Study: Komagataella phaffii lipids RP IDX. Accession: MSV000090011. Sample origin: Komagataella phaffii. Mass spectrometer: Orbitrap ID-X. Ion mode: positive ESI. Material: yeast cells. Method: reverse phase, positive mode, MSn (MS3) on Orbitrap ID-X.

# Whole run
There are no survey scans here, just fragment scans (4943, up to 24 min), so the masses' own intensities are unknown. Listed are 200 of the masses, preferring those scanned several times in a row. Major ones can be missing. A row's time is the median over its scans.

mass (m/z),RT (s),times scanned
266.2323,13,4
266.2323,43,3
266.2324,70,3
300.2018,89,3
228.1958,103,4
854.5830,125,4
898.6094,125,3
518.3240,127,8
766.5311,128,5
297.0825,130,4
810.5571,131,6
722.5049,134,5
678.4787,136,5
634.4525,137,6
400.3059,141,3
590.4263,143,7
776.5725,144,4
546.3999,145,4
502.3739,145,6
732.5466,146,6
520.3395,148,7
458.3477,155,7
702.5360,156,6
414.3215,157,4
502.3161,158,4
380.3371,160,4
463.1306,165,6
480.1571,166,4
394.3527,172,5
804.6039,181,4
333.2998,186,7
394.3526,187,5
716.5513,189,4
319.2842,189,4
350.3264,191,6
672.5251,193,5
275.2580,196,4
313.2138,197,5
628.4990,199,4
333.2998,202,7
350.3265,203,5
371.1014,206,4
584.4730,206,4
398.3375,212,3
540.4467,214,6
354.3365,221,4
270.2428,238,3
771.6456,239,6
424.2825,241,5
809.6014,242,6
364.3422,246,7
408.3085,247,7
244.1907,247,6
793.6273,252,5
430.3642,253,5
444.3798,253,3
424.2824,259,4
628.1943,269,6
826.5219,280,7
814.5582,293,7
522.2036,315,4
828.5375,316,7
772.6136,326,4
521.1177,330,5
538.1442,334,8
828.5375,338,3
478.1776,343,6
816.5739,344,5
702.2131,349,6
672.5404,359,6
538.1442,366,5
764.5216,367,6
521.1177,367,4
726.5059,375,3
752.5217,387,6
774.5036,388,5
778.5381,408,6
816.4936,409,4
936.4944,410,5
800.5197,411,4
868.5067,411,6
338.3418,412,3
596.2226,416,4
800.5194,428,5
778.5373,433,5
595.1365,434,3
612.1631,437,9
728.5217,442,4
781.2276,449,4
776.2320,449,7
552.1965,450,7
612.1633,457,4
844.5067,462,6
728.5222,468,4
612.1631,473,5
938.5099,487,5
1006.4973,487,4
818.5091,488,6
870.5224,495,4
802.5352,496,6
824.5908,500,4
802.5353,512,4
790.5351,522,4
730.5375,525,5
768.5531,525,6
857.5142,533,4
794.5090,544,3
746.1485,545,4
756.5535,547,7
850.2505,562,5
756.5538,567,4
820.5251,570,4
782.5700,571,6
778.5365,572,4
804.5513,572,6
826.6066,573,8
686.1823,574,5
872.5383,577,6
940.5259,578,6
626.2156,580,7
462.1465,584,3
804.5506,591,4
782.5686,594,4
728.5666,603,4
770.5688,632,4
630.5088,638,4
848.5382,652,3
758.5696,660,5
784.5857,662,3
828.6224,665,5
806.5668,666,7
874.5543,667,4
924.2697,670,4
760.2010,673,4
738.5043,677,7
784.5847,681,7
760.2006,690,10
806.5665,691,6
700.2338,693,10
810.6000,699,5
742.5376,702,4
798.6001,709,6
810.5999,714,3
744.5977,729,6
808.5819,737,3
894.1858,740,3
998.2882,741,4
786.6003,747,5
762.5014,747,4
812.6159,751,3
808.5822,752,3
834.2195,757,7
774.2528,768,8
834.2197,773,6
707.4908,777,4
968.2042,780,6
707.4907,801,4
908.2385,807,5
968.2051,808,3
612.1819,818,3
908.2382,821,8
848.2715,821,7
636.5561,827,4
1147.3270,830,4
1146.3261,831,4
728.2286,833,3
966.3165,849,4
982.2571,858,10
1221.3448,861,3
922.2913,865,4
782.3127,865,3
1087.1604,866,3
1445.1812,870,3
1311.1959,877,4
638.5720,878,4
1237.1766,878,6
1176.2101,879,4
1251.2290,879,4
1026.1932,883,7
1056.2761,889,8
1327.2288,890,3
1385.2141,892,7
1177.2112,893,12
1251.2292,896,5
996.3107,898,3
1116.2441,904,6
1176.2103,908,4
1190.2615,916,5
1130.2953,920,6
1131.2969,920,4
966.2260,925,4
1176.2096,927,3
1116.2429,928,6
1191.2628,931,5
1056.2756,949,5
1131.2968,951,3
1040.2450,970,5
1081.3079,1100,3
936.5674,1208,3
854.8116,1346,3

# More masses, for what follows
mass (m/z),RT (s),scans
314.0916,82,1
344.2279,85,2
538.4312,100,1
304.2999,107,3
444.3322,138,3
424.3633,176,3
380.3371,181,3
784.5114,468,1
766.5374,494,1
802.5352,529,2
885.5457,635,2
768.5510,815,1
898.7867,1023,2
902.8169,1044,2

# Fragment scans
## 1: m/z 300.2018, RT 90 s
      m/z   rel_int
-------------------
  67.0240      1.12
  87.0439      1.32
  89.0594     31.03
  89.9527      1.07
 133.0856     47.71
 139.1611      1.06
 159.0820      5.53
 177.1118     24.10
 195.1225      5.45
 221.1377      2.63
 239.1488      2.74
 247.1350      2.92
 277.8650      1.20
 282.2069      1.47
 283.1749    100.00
Peaks explained: 283.1749 C12H27O7+, 195.1225 C8H19O5+, 133.0856 C6H13O3+, 89.0594 C4H9O2+. C12H26O7, seen as [M+NH4]+; assigned to Hexaethylene glycol, OCCOCCOCCOCCOCCOCCO.
Chance of each structure for C12H26O7 [M+NH4]+: Hexaethylene glycol, OCCOCCOCCOCCOCCOCCO: 0.92; other: 0.08

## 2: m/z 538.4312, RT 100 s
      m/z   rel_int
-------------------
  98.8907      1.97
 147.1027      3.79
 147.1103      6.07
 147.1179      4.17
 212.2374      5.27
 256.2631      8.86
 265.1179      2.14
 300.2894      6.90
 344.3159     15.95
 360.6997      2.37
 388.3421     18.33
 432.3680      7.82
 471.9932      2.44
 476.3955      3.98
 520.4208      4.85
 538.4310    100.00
Neutral losses: H2O to 520.4208. Peaks explained: 388.3421 C22H46NO4+, 344.3159 C20H42NO3+. [M+H]+ of C28H59NO8; a weak lead is CCCCCCCCCCCCN(CCOCCOCCOCCO)CCOCCOCCOCCO or something close to it.

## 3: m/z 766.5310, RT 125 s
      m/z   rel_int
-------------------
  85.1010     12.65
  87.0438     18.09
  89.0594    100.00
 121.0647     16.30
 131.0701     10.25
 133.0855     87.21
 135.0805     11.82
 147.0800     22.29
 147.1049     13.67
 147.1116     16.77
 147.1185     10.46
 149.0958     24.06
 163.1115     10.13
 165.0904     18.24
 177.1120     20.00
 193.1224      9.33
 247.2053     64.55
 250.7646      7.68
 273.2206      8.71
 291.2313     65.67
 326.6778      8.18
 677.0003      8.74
[M+NH4]+ of C39H72O13; a weak lead is CCCCCCCCCc1ccc(OCCOCCOCCOCCOCCOCCOCCOCCOCCOCCOCCOCCO)cc1 or something close to it.
Chance of each structure for C39H72O13 [M+NH4]+: CCCCCCCCCc1ccc(OCCOCCOCCOCCOCCOCCOCCOCCOCCOCCOCCOCCO)cc1: 0.33; CCCCCCC(C)(C)c1ccc(OCCOCCOCCOCCOCCOCCOCCOCCOCCOCCOCCOCCO)cc1: 0.04; other: 0.63

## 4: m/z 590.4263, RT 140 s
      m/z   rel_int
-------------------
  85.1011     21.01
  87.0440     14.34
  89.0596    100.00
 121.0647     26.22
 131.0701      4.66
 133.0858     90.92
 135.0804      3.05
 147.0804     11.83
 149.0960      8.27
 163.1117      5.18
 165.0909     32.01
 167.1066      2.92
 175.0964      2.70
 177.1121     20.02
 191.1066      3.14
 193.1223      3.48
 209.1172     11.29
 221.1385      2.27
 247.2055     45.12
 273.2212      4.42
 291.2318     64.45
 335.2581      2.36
Fragment formulas: 291.2318 C19H31O2+, 247.2055 C17H27O+, 165.0909 C10H13O2+, 121.0647 C8H9O+, 87.0440 C4H7O2+, 85.1011 C6H13+. [M+NH4]+ of C31H56O9; a weak lead is CCCCCCCCCc1ccc(OCCOCCOCCOCCOCCOCCOCCOCCO)cc1 or something close to it.
Chance of each structure for C31H56O9 [M+NH4]+: CCCCCCCCCc1ccc(OCCOCCOCCOCCOCCOCCOCCOCCO)cc1: 0.30; CCCCCCC(C)(C)c1ccc(OCCOCCOCCOCCOCCOCCOCCOCCO)cc1: 0.20; other: 0.50

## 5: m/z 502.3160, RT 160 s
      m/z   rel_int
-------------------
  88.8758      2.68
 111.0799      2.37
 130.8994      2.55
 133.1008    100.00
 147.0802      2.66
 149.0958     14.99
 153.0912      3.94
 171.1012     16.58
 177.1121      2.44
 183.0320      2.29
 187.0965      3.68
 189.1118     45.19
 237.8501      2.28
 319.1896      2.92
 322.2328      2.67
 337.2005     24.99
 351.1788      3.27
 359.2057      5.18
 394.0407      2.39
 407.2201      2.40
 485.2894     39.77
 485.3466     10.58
Neutral losses: NH3 to 485.2894. Fragment formulas: 189.1118 C9H17O4+, 133.1008 C10H13+. [M+NH4]+ of C29H40O6; best candidate, uncertain: CCCc1ccc(C2OC(C(O)CO)C3OC(c4ccc(CCC)cc4)OC(CCC)C3O2)cc1.
Chance of each structure for C29H40O6 [M+NH4]+: CCCc1ccc(C2OC(C(O)CO)C3OC(c4ccc(CCC)cc4)OC(CCC)C3O2)cc1: 0.60; other: 0.40

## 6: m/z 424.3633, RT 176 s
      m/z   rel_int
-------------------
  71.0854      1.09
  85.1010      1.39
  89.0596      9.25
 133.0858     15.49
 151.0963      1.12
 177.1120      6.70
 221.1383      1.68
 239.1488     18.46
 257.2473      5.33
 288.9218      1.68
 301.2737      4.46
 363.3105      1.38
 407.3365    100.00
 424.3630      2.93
Neutral losses: NH3 to 407.3365. Assigned product ions: 407.3365 C22H47O6+, 239.1488 C10H23O6+. Likely Laureth-5, CCCCCCCCCCCCOCCOCCOCCOCCOCCO or a close isomer (C22H46O6, [M+NH4]+).

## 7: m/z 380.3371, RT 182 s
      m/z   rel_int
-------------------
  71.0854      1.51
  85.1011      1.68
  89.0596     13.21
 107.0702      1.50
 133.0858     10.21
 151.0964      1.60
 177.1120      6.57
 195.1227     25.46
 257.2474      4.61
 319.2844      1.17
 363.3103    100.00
Neutral losses: NH3 to 363.3103. Assigned ions: 363.3103 C20H43O5+, 195.1227 C8H19O5+. Likely 3,6,9,12-Tetraoxatetracosan-1-ol, CCCCCCCCCCCCOCCOCCOCCOCCO or a close isomer (C20H42O5, [M+NH4]+). Class: Organooxygen compounds.

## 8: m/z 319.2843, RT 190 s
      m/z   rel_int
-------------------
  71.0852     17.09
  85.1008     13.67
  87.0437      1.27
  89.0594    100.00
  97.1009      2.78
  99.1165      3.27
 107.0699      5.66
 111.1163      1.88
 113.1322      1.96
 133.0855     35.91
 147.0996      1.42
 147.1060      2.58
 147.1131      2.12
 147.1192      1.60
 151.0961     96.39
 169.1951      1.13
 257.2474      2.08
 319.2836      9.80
Assigned ions: 151.0961 C6H15O4+, 71.0852 C5H11+. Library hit: Triethylene Glycol Monododecyl Ether; C18H38O4; [M+H]+; CCCCCCCCCCCCOCCOCCOCCO. Branching and double-bond position are not determined by this spectrum.

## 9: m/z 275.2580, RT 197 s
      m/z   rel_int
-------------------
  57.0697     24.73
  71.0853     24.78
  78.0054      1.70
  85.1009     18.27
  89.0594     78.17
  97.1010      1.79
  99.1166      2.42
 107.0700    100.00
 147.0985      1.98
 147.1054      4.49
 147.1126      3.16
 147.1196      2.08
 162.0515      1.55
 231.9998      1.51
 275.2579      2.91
Fragments: 107.0700 C4H11O3+, 85.1009 C6H13+, 71.0853 C5H11+, 57.0697 C4H9+. Likely 2-(2-dodecoxyethoxy)ethanol, CCCCCCCCCCCCOCCOCCO or a close isomer (C16H34O3, [M+H]+).

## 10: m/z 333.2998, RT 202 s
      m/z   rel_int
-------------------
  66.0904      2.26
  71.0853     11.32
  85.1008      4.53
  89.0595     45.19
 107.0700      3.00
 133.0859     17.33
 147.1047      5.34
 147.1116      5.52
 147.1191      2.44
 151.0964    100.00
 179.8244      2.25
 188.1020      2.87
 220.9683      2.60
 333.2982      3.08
Fragments: 151.0964 C6H15O4+, 85.1008 C6H13+, 71.0853 C5H11+. [M+H]+ of C19H40O4; a weak lead is 2-[2-(2-tridecoxyethoxy)ethoxy]ethanol, CCCCCCCCCCCCCOCCOCCOCCO or something close to it.

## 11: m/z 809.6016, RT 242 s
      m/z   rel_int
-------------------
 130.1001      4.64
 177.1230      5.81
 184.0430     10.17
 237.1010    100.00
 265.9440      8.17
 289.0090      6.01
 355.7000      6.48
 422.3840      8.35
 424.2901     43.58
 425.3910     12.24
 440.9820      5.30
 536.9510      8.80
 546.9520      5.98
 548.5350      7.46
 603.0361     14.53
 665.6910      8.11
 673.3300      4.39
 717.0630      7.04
Likely the lipid PS 36:0 (C42H82NO10P, [M+NH4]+). A better scan would help confirm this.

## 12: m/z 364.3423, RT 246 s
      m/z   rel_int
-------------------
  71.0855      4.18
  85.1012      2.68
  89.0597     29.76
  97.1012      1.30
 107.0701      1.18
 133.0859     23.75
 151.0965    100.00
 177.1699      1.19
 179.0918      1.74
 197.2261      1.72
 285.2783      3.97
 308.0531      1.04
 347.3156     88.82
Neutral losses: NH3 to 347.3156. Fragments: 347.3156 C20H43O4+, 151.0965 C6H15O4+, 71.0855 C5H11+. Likely 2-[2-(2-tetradecoxyethoxy)ethoxy]ethanol, CCCCCCCCCCCCCCOCCOCCOCCO or a close isomer (C20H42O4, [M+NH4]+). Class: Organooxygen compounds.

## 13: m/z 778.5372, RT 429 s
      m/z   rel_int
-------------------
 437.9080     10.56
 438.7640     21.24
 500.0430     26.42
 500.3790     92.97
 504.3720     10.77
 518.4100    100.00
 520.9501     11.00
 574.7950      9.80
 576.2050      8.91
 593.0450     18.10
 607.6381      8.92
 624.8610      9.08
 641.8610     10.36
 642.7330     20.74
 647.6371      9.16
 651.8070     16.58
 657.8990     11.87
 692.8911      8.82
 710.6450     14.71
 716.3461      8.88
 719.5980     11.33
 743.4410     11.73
Likely the lipid PC 36:6 (C44H76NO8P, [M+H]+).

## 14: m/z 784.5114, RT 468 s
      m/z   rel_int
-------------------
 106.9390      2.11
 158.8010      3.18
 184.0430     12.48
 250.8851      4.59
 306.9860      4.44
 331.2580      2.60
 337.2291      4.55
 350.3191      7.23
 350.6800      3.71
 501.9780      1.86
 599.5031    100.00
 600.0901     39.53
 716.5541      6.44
Level 3: PS 36:4 | C42H74NO10P | [M+H]+.

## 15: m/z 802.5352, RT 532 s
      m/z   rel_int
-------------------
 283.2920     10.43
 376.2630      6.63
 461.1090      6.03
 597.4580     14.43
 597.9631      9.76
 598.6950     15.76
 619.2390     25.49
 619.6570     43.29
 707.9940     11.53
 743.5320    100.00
Likely the lipid PC 36:5 (C44H78NO8P, [M+Na]+). A better scan would help confirm this.

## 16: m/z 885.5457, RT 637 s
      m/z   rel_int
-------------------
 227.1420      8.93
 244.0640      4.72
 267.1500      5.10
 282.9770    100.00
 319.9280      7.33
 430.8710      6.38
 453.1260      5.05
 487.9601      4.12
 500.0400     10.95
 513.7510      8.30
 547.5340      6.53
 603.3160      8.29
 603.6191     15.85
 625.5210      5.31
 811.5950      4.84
Likely the lipid PI 36:2 (C45H83O13P, [M+Na]+). This ion alone may not settle the call.

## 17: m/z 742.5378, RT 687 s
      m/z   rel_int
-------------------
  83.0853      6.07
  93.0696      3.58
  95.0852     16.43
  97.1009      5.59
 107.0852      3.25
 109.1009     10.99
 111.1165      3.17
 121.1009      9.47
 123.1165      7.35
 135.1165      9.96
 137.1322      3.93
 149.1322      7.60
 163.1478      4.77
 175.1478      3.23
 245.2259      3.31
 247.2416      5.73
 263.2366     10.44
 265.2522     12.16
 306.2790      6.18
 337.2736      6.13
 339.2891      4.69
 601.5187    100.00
Fragment formulas: 601.5187 C39H69O4+, 265.2522 C18H33O+, 95.0852 C7H11+. phosphatidylethanolamine; PE 36:3; C41H76NO8P; [M+H]+. Only the total of carbons and double bonds is known.

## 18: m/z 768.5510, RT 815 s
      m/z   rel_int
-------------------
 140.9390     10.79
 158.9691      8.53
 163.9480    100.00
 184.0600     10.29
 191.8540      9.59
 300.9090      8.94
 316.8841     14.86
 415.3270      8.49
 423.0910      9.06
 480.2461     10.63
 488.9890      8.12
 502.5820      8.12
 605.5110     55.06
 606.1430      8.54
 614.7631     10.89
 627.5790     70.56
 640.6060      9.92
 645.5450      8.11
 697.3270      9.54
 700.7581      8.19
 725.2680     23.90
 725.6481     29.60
Likely the lipid PE 36:1 (C41H80NO8P, [M+Na]+). This ion alone may not settle the call.

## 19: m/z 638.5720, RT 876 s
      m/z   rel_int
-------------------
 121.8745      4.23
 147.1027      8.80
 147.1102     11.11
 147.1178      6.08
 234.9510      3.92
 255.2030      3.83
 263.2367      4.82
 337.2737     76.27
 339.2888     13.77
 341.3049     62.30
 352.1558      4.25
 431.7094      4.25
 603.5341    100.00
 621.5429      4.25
Fragment formulas: 603.5341 C39H71O4+, 341.3049 C21H41O3+, 337.2737 C21H37O3+. Lipid: DG 18:0_18:2 (C39H72O5, [M+NH4]+).

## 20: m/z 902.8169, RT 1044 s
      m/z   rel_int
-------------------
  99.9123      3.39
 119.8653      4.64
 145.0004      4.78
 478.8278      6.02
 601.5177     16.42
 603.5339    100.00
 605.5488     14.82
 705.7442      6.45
Fragment formulas: 603.5339 C39H71O4+, 601.5177 C39H69O4+. Lipid: TG 54:3 (C57H104O6, [M+NH4]+).

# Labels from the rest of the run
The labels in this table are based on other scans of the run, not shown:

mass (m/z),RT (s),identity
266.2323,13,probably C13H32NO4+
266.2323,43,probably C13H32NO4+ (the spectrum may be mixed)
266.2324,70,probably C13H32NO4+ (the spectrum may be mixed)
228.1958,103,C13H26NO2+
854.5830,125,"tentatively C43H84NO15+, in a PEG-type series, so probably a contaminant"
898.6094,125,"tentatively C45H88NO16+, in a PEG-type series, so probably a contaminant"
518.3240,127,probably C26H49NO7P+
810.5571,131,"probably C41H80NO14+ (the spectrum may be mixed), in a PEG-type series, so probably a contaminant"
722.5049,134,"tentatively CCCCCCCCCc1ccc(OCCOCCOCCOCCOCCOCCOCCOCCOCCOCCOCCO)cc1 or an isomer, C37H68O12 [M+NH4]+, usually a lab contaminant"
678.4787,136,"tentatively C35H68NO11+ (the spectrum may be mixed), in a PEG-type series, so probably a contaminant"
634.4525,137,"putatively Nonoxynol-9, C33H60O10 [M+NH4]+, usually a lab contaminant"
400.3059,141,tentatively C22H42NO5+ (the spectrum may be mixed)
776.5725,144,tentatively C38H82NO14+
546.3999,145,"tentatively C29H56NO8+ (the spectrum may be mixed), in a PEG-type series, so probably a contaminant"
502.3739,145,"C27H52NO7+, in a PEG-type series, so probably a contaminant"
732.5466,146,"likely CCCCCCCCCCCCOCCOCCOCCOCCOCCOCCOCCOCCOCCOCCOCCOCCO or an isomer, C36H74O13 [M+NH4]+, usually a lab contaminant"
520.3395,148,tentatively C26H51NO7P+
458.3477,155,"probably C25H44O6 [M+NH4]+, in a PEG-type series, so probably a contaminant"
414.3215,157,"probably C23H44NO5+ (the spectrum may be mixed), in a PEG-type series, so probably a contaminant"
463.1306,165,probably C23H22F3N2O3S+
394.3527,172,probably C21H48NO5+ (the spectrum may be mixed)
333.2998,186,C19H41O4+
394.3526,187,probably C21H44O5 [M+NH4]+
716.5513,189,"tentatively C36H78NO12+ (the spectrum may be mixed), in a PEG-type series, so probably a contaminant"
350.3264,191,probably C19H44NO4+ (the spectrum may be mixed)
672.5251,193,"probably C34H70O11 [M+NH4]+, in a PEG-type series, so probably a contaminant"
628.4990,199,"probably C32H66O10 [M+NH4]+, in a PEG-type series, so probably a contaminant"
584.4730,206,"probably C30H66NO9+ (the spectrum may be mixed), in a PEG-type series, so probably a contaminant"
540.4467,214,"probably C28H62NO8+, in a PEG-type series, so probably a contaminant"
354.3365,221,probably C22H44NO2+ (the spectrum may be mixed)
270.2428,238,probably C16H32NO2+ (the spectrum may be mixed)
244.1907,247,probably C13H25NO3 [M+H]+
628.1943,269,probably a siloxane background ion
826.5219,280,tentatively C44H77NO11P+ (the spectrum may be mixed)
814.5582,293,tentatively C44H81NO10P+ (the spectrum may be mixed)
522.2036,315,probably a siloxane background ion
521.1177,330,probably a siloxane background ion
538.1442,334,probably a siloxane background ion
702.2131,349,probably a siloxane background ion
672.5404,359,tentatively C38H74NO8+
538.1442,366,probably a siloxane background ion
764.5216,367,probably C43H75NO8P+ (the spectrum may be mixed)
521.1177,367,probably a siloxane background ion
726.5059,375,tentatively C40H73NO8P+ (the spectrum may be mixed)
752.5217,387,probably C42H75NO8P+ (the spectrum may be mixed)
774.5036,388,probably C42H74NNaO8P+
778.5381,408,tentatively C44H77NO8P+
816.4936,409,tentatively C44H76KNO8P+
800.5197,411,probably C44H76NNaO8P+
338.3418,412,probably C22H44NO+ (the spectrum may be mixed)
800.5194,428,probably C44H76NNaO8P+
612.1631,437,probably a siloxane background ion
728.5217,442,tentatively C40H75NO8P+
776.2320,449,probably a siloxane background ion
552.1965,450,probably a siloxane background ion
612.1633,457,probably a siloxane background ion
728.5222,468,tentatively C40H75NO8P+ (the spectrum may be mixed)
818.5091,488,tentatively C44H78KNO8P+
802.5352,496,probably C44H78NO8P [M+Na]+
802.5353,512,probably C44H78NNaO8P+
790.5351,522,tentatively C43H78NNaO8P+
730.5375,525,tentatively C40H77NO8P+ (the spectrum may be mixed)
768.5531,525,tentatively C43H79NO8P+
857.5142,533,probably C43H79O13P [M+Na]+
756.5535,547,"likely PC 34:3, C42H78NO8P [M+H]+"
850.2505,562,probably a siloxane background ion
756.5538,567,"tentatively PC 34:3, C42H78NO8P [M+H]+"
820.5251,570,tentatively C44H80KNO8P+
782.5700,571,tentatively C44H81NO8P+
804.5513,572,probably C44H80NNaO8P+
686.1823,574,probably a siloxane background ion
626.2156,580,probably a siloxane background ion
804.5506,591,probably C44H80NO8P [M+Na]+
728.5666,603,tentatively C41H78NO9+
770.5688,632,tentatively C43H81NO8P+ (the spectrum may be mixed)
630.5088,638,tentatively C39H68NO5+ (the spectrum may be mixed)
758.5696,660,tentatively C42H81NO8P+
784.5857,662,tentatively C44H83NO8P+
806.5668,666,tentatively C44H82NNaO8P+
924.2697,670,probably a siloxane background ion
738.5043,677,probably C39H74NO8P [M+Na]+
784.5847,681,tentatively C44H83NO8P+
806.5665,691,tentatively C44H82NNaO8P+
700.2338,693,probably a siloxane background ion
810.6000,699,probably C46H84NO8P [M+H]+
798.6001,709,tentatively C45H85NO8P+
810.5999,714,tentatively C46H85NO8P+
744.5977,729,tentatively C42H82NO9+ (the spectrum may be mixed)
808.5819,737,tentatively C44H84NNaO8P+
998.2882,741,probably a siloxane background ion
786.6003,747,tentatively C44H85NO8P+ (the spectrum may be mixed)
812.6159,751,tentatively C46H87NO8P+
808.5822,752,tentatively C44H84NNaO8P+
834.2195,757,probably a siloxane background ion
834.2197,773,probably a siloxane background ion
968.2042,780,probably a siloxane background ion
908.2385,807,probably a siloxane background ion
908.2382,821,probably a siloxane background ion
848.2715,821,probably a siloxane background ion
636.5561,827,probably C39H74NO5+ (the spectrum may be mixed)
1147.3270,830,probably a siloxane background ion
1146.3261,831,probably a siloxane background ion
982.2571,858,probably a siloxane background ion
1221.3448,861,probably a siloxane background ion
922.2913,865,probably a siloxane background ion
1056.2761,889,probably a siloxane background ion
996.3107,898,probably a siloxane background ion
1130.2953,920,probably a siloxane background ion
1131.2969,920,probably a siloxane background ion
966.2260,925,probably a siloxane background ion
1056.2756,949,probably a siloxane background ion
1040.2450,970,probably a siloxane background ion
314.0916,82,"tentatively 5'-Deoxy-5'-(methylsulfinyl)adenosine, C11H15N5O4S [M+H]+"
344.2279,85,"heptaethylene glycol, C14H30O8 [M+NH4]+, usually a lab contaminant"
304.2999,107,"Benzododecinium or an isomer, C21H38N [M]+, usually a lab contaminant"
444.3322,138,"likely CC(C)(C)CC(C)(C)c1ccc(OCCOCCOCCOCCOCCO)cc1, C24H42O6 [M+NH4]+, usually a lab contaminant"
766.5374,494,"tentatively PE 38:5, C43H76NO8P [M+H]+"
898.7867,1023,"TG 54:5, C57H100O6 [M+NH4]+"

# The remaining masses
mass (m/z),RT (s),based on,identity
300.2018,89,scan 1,"Hexaethylene glycol, C12H26O7 [M+NH4]+, usually a lab contaminant"
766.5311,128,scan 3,"tentatively CCCCCCCCCc1ccc(OCCOCCOCCOCCOCCOCCOCCOCCOCCOCCOCCOCCO)cc1 or an isomer, C39H72O13 [M+NH4]+, usually a lab contaminant"
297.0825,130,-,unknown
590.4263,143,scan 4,"tentatively CCCCCCCCCc1ccc(OCCOCCOCCOCCOCCOCCOCCOCCO)cc1 or an isomer, C31H56O9 [M+NH4]+, usually a lab contaminant"
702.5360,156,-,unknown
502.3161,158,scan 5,"tentatively CCCc1ccc(C2OC(C(O)CO)C3OC(c4ccc(CCC)cc4)OC(CCC)C3O2)cc1, C29H40O6 [M+NH4]+"
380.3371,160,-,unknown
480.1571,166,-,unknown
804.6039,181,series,"probably a PEG-type polymer or detergent, in a series 44.026 Da apart in neutral mass"
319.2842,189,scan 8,"putatively Triethylene Glycol Monododecyl Ether or an isomer, C18H38O4 [M+H]+, usually a lab contaminant"
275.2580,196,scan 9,"likely 2-(2-dodecoxyethoxy)ethanol or an isomer, C16H34O3 [M+H]+, usually a lab contaminant"
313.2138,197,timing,"probably [M+K]+ of the molecule that gives 275.2580 (likely 2-(2-dodecoxyethoxy)ethanol or an isomer), usually a lab contaminant"
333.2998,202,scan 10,"tentatively 2-[2-(2-tridecoxyethoxy)ethoxy]ethanol or an isomer, C19H40O4 [M+H]+, usually a lab contaminant"
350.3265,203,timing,"probably [M+NH4]+ of the molecule that gives 333.2998 (tentatively 2-[2-(2-tridecoxyethoxy)ethoxy]ethanol or an isomer), usually a lab contaminant"
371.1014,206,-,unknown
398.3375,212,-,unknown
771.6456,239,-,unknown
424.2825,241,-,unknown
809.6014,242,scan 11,"likely PS 36:0, C42H82NO10P [M+NH4]+"
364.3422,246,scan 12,"likely 2-[2-(2-tetradecoxyethoxy)ethoxy]ethanol or an isomer, C20H42O4 [M+NH4]+, usually a lab contaminant"
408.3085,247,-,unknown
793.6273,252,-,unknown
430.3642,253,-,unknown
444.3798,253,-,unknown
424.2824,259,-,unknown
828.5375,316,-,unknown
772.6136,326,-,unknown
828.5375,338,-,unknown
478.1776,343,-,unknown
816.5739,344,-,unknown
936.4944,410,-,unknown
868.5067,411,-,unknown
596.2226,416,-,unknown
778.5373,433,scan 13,"likely PC 36:6, C44H76NO8P [M+H]+"
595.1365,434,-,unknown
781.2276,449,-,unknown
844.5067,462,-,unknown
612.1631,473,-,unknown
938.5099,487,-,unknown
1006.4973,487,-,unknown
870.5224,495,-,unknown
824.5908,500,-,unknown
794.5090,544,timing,probably [M+K]+ of the molecule that gives 756.5535 (likely PC 34:3)
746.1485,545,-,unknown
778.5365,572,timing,probably [M+Na]+ of the molecule that gives 756.5538 (tentatively PC 34:3)
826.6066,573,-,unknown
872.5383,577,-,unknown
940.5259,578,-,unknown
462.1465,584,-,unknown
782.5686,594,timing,probably [M+H]+ of the molecule that gives 804.5506 (C44H80NO8P)
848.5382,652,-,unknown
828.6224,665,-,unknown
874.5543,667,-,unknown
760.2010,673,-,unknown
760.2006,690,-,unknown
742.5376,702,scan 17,"PE 36:3, C41H76NO8P [M+H]+"
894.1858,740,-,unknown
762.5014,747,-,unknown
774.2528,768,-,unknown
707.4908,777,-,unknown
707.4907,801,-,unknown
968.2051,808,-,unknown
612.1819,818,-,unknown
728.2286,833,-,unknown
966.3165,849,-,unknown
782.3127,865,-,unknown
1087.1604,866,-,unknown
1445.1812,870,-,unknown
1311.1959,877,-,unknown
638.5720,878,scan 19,"DG 18:0_18:2, C39H72O5 [M+NH4]+"
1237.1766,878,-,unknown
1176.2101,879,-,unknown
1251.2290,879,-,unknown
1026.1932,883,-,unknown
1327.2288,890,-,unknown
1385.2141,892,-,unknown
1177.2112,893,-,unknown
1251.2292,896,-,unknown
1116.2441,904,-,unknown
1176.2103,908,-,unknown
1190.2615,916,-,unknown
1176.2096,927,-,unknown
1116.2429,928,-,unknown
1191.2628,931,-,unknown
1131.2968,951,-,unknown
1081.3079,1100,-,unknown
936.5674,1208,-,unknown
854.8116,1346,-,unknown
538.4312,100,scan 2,"tentatively CCCCCCCCCCCCN(CCOCCOCCOCCO)CCOCCOCCOCCO or an isomer, C28H59NO8 [M+H]+, usually a lab contaminant"
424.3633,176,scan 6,"likely Laureth-5 or an isomer, C22H46O6 [M+NH4]+, usually a lab contaminant"
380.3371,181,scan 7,"likely 3,6,9,12-Tetraoxatetracosan-1-ol or an isomer, C20H42O5 [M+NH4]+, usually a lab contaminant"
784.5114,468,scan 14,"PS 36:4, C42H74NO10P [M+H]+"
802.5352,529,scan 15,"likely PC 36:5, C44H78NO8P [M+Na]+"
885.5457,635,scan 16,"likely PI 36:2, C45H83O13P [M+Na]+"
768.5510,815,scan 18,"likely PE 36:1, C41H80NO8P [M+Na]+"
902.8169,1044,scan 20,"TG 54:3, C57H104O6 [M+NH4]+"

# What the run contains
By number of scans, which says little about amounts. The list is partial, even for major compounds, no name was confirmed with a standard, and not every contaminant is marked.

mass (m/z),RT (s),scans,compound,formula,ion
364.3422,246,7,"likely 2-[2-(2-tetradecoxyethoxy)ethoxy]ethanol or an isomer, usually a lab contaminant",C20H42O4,[M+NH4]+
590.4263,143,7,"tentatively CCCCCCCCCc1ccc(OCCOCCOCCOCCOCCOCCOCCOCCO)cc1 or an isomer, usually a lab contaminant",C31H56O9,[M+NH4]+
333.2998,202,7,"tentatively 2-[2-(2-tridecoxyethoxy)ethoxy]ethanol or an isomer, usually a lab contaminant",C19H40O4,[M+H]+
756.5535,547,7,likely PC 34:3,C42H78NO8P,[M+H]+
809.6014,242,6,likely PS 36:0,C42H82NO10P,[M+NH4]+
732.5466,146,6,"likely CCCCCCCCCCCCOCCOCCOCCOCCOCCOCCOCCOCCOCCOCCOCCOCCO or an isomer, usually a lab contaminant",C36H74O13,[M+NH4]+
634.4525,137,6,"putatively Nonoxynol-9, usually a lab contaminant",C33H60O10,[M+NH4]+
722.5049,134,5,"tentatively CCCCCCCCCc1ccc(OCCOCCOCCOCCOCCOCCOCCOCCOCCOCCOCCO)cc1 or an isomer, usually a lab contaminant",C37H68O12,[M+NH4]+
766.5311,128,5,"tentatively CCCCCCCCCc1ccc(OCCOCCOCCOCCOCCOCCOCCOCCOCCOCCOCCOCCO)cc1 or an isomer, usually a lab contaminant",C39H72O13,[M+NH4]+
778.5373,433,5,likely PC 36:6,C44H76NO8P,[M+H]+
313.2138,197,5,"likely 2-(2-dodecoxyethoxy)ethanol or an isomer, usually a lab contaminant",C16H34O3,probably [M+K]+
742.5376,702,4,PE 36:3,C41H76NO8P,[M+H]+
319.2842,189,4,"putatively Triethylene Glycol Monododecyl Ether or an isomer, usually a lab contaminant",C18H38O4,[M+H]+
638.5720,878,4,DG 18:0_18:2,C39H72O5,[M+NH4]+
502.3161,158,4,tentatively CCCc1ccc(C2OC(C(O)CO)C3OC(c4ccc(CCC)cc4)OC(CCC)C3O2)cc1,C29H40O6,[M+NH4]+
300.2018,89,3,"Hexaethylene glycol, usually a lab contaminant",C12H26O7,[M+NH4]+
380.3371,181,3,"likely 3,6,9,12-Tetraoxatetracosan-1-ol or an isomer, usually a lab contaminant",C20H42O5,[M+NH4]+
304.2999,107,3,"Benzododecinium or an isomer, usually a lab contaminant",C21H38N,[M]+
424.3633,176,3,"likely Laureth-5 or an isomer, usually a lab contaminant",C22H46O6,[M+NH4]+
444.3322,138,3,"likely CC(C)(C)CC(C)(C)c1ccc(OCCOCCOCCOCCOCCO)cc1, usually a lab contaminant",C24H42O6,[M+NH4]+
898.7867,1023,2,TG 54:5,C57H100O6,[M+NH4]+
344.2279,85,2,"heptaethylene glycol, usually a lab contaminant",C14H30O8,[M+NH4]+
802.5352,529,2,likely PC 36:5,C44H78NO8P,[M+Na]+
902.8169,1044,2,TG 54:3,C57H104O6,[M+NH4]+
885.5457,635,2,likely PI 36:2,C45H83O13P,[M+Na]+
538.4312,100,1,"tentatively CCCCCCCCCCCCN(CCOCCOCCOCCO)CCOCCOCCOCCO or an isomer, usually a lab contaminant",C28H59NO8,[M+H]+
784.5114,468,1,PS 36:4,C42H74NO10P,[M+H]+
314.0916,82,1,tentatively 5'-Deoxy-5'-(methylsulfinyl)adenosine,C11H15N5O4S,[M+H]+
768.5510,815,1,likely PE 36:1,C41H80NO8P,[M+Na]+
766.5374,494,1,tentatively PE 38:5,C43H76NO8P,[M+H]+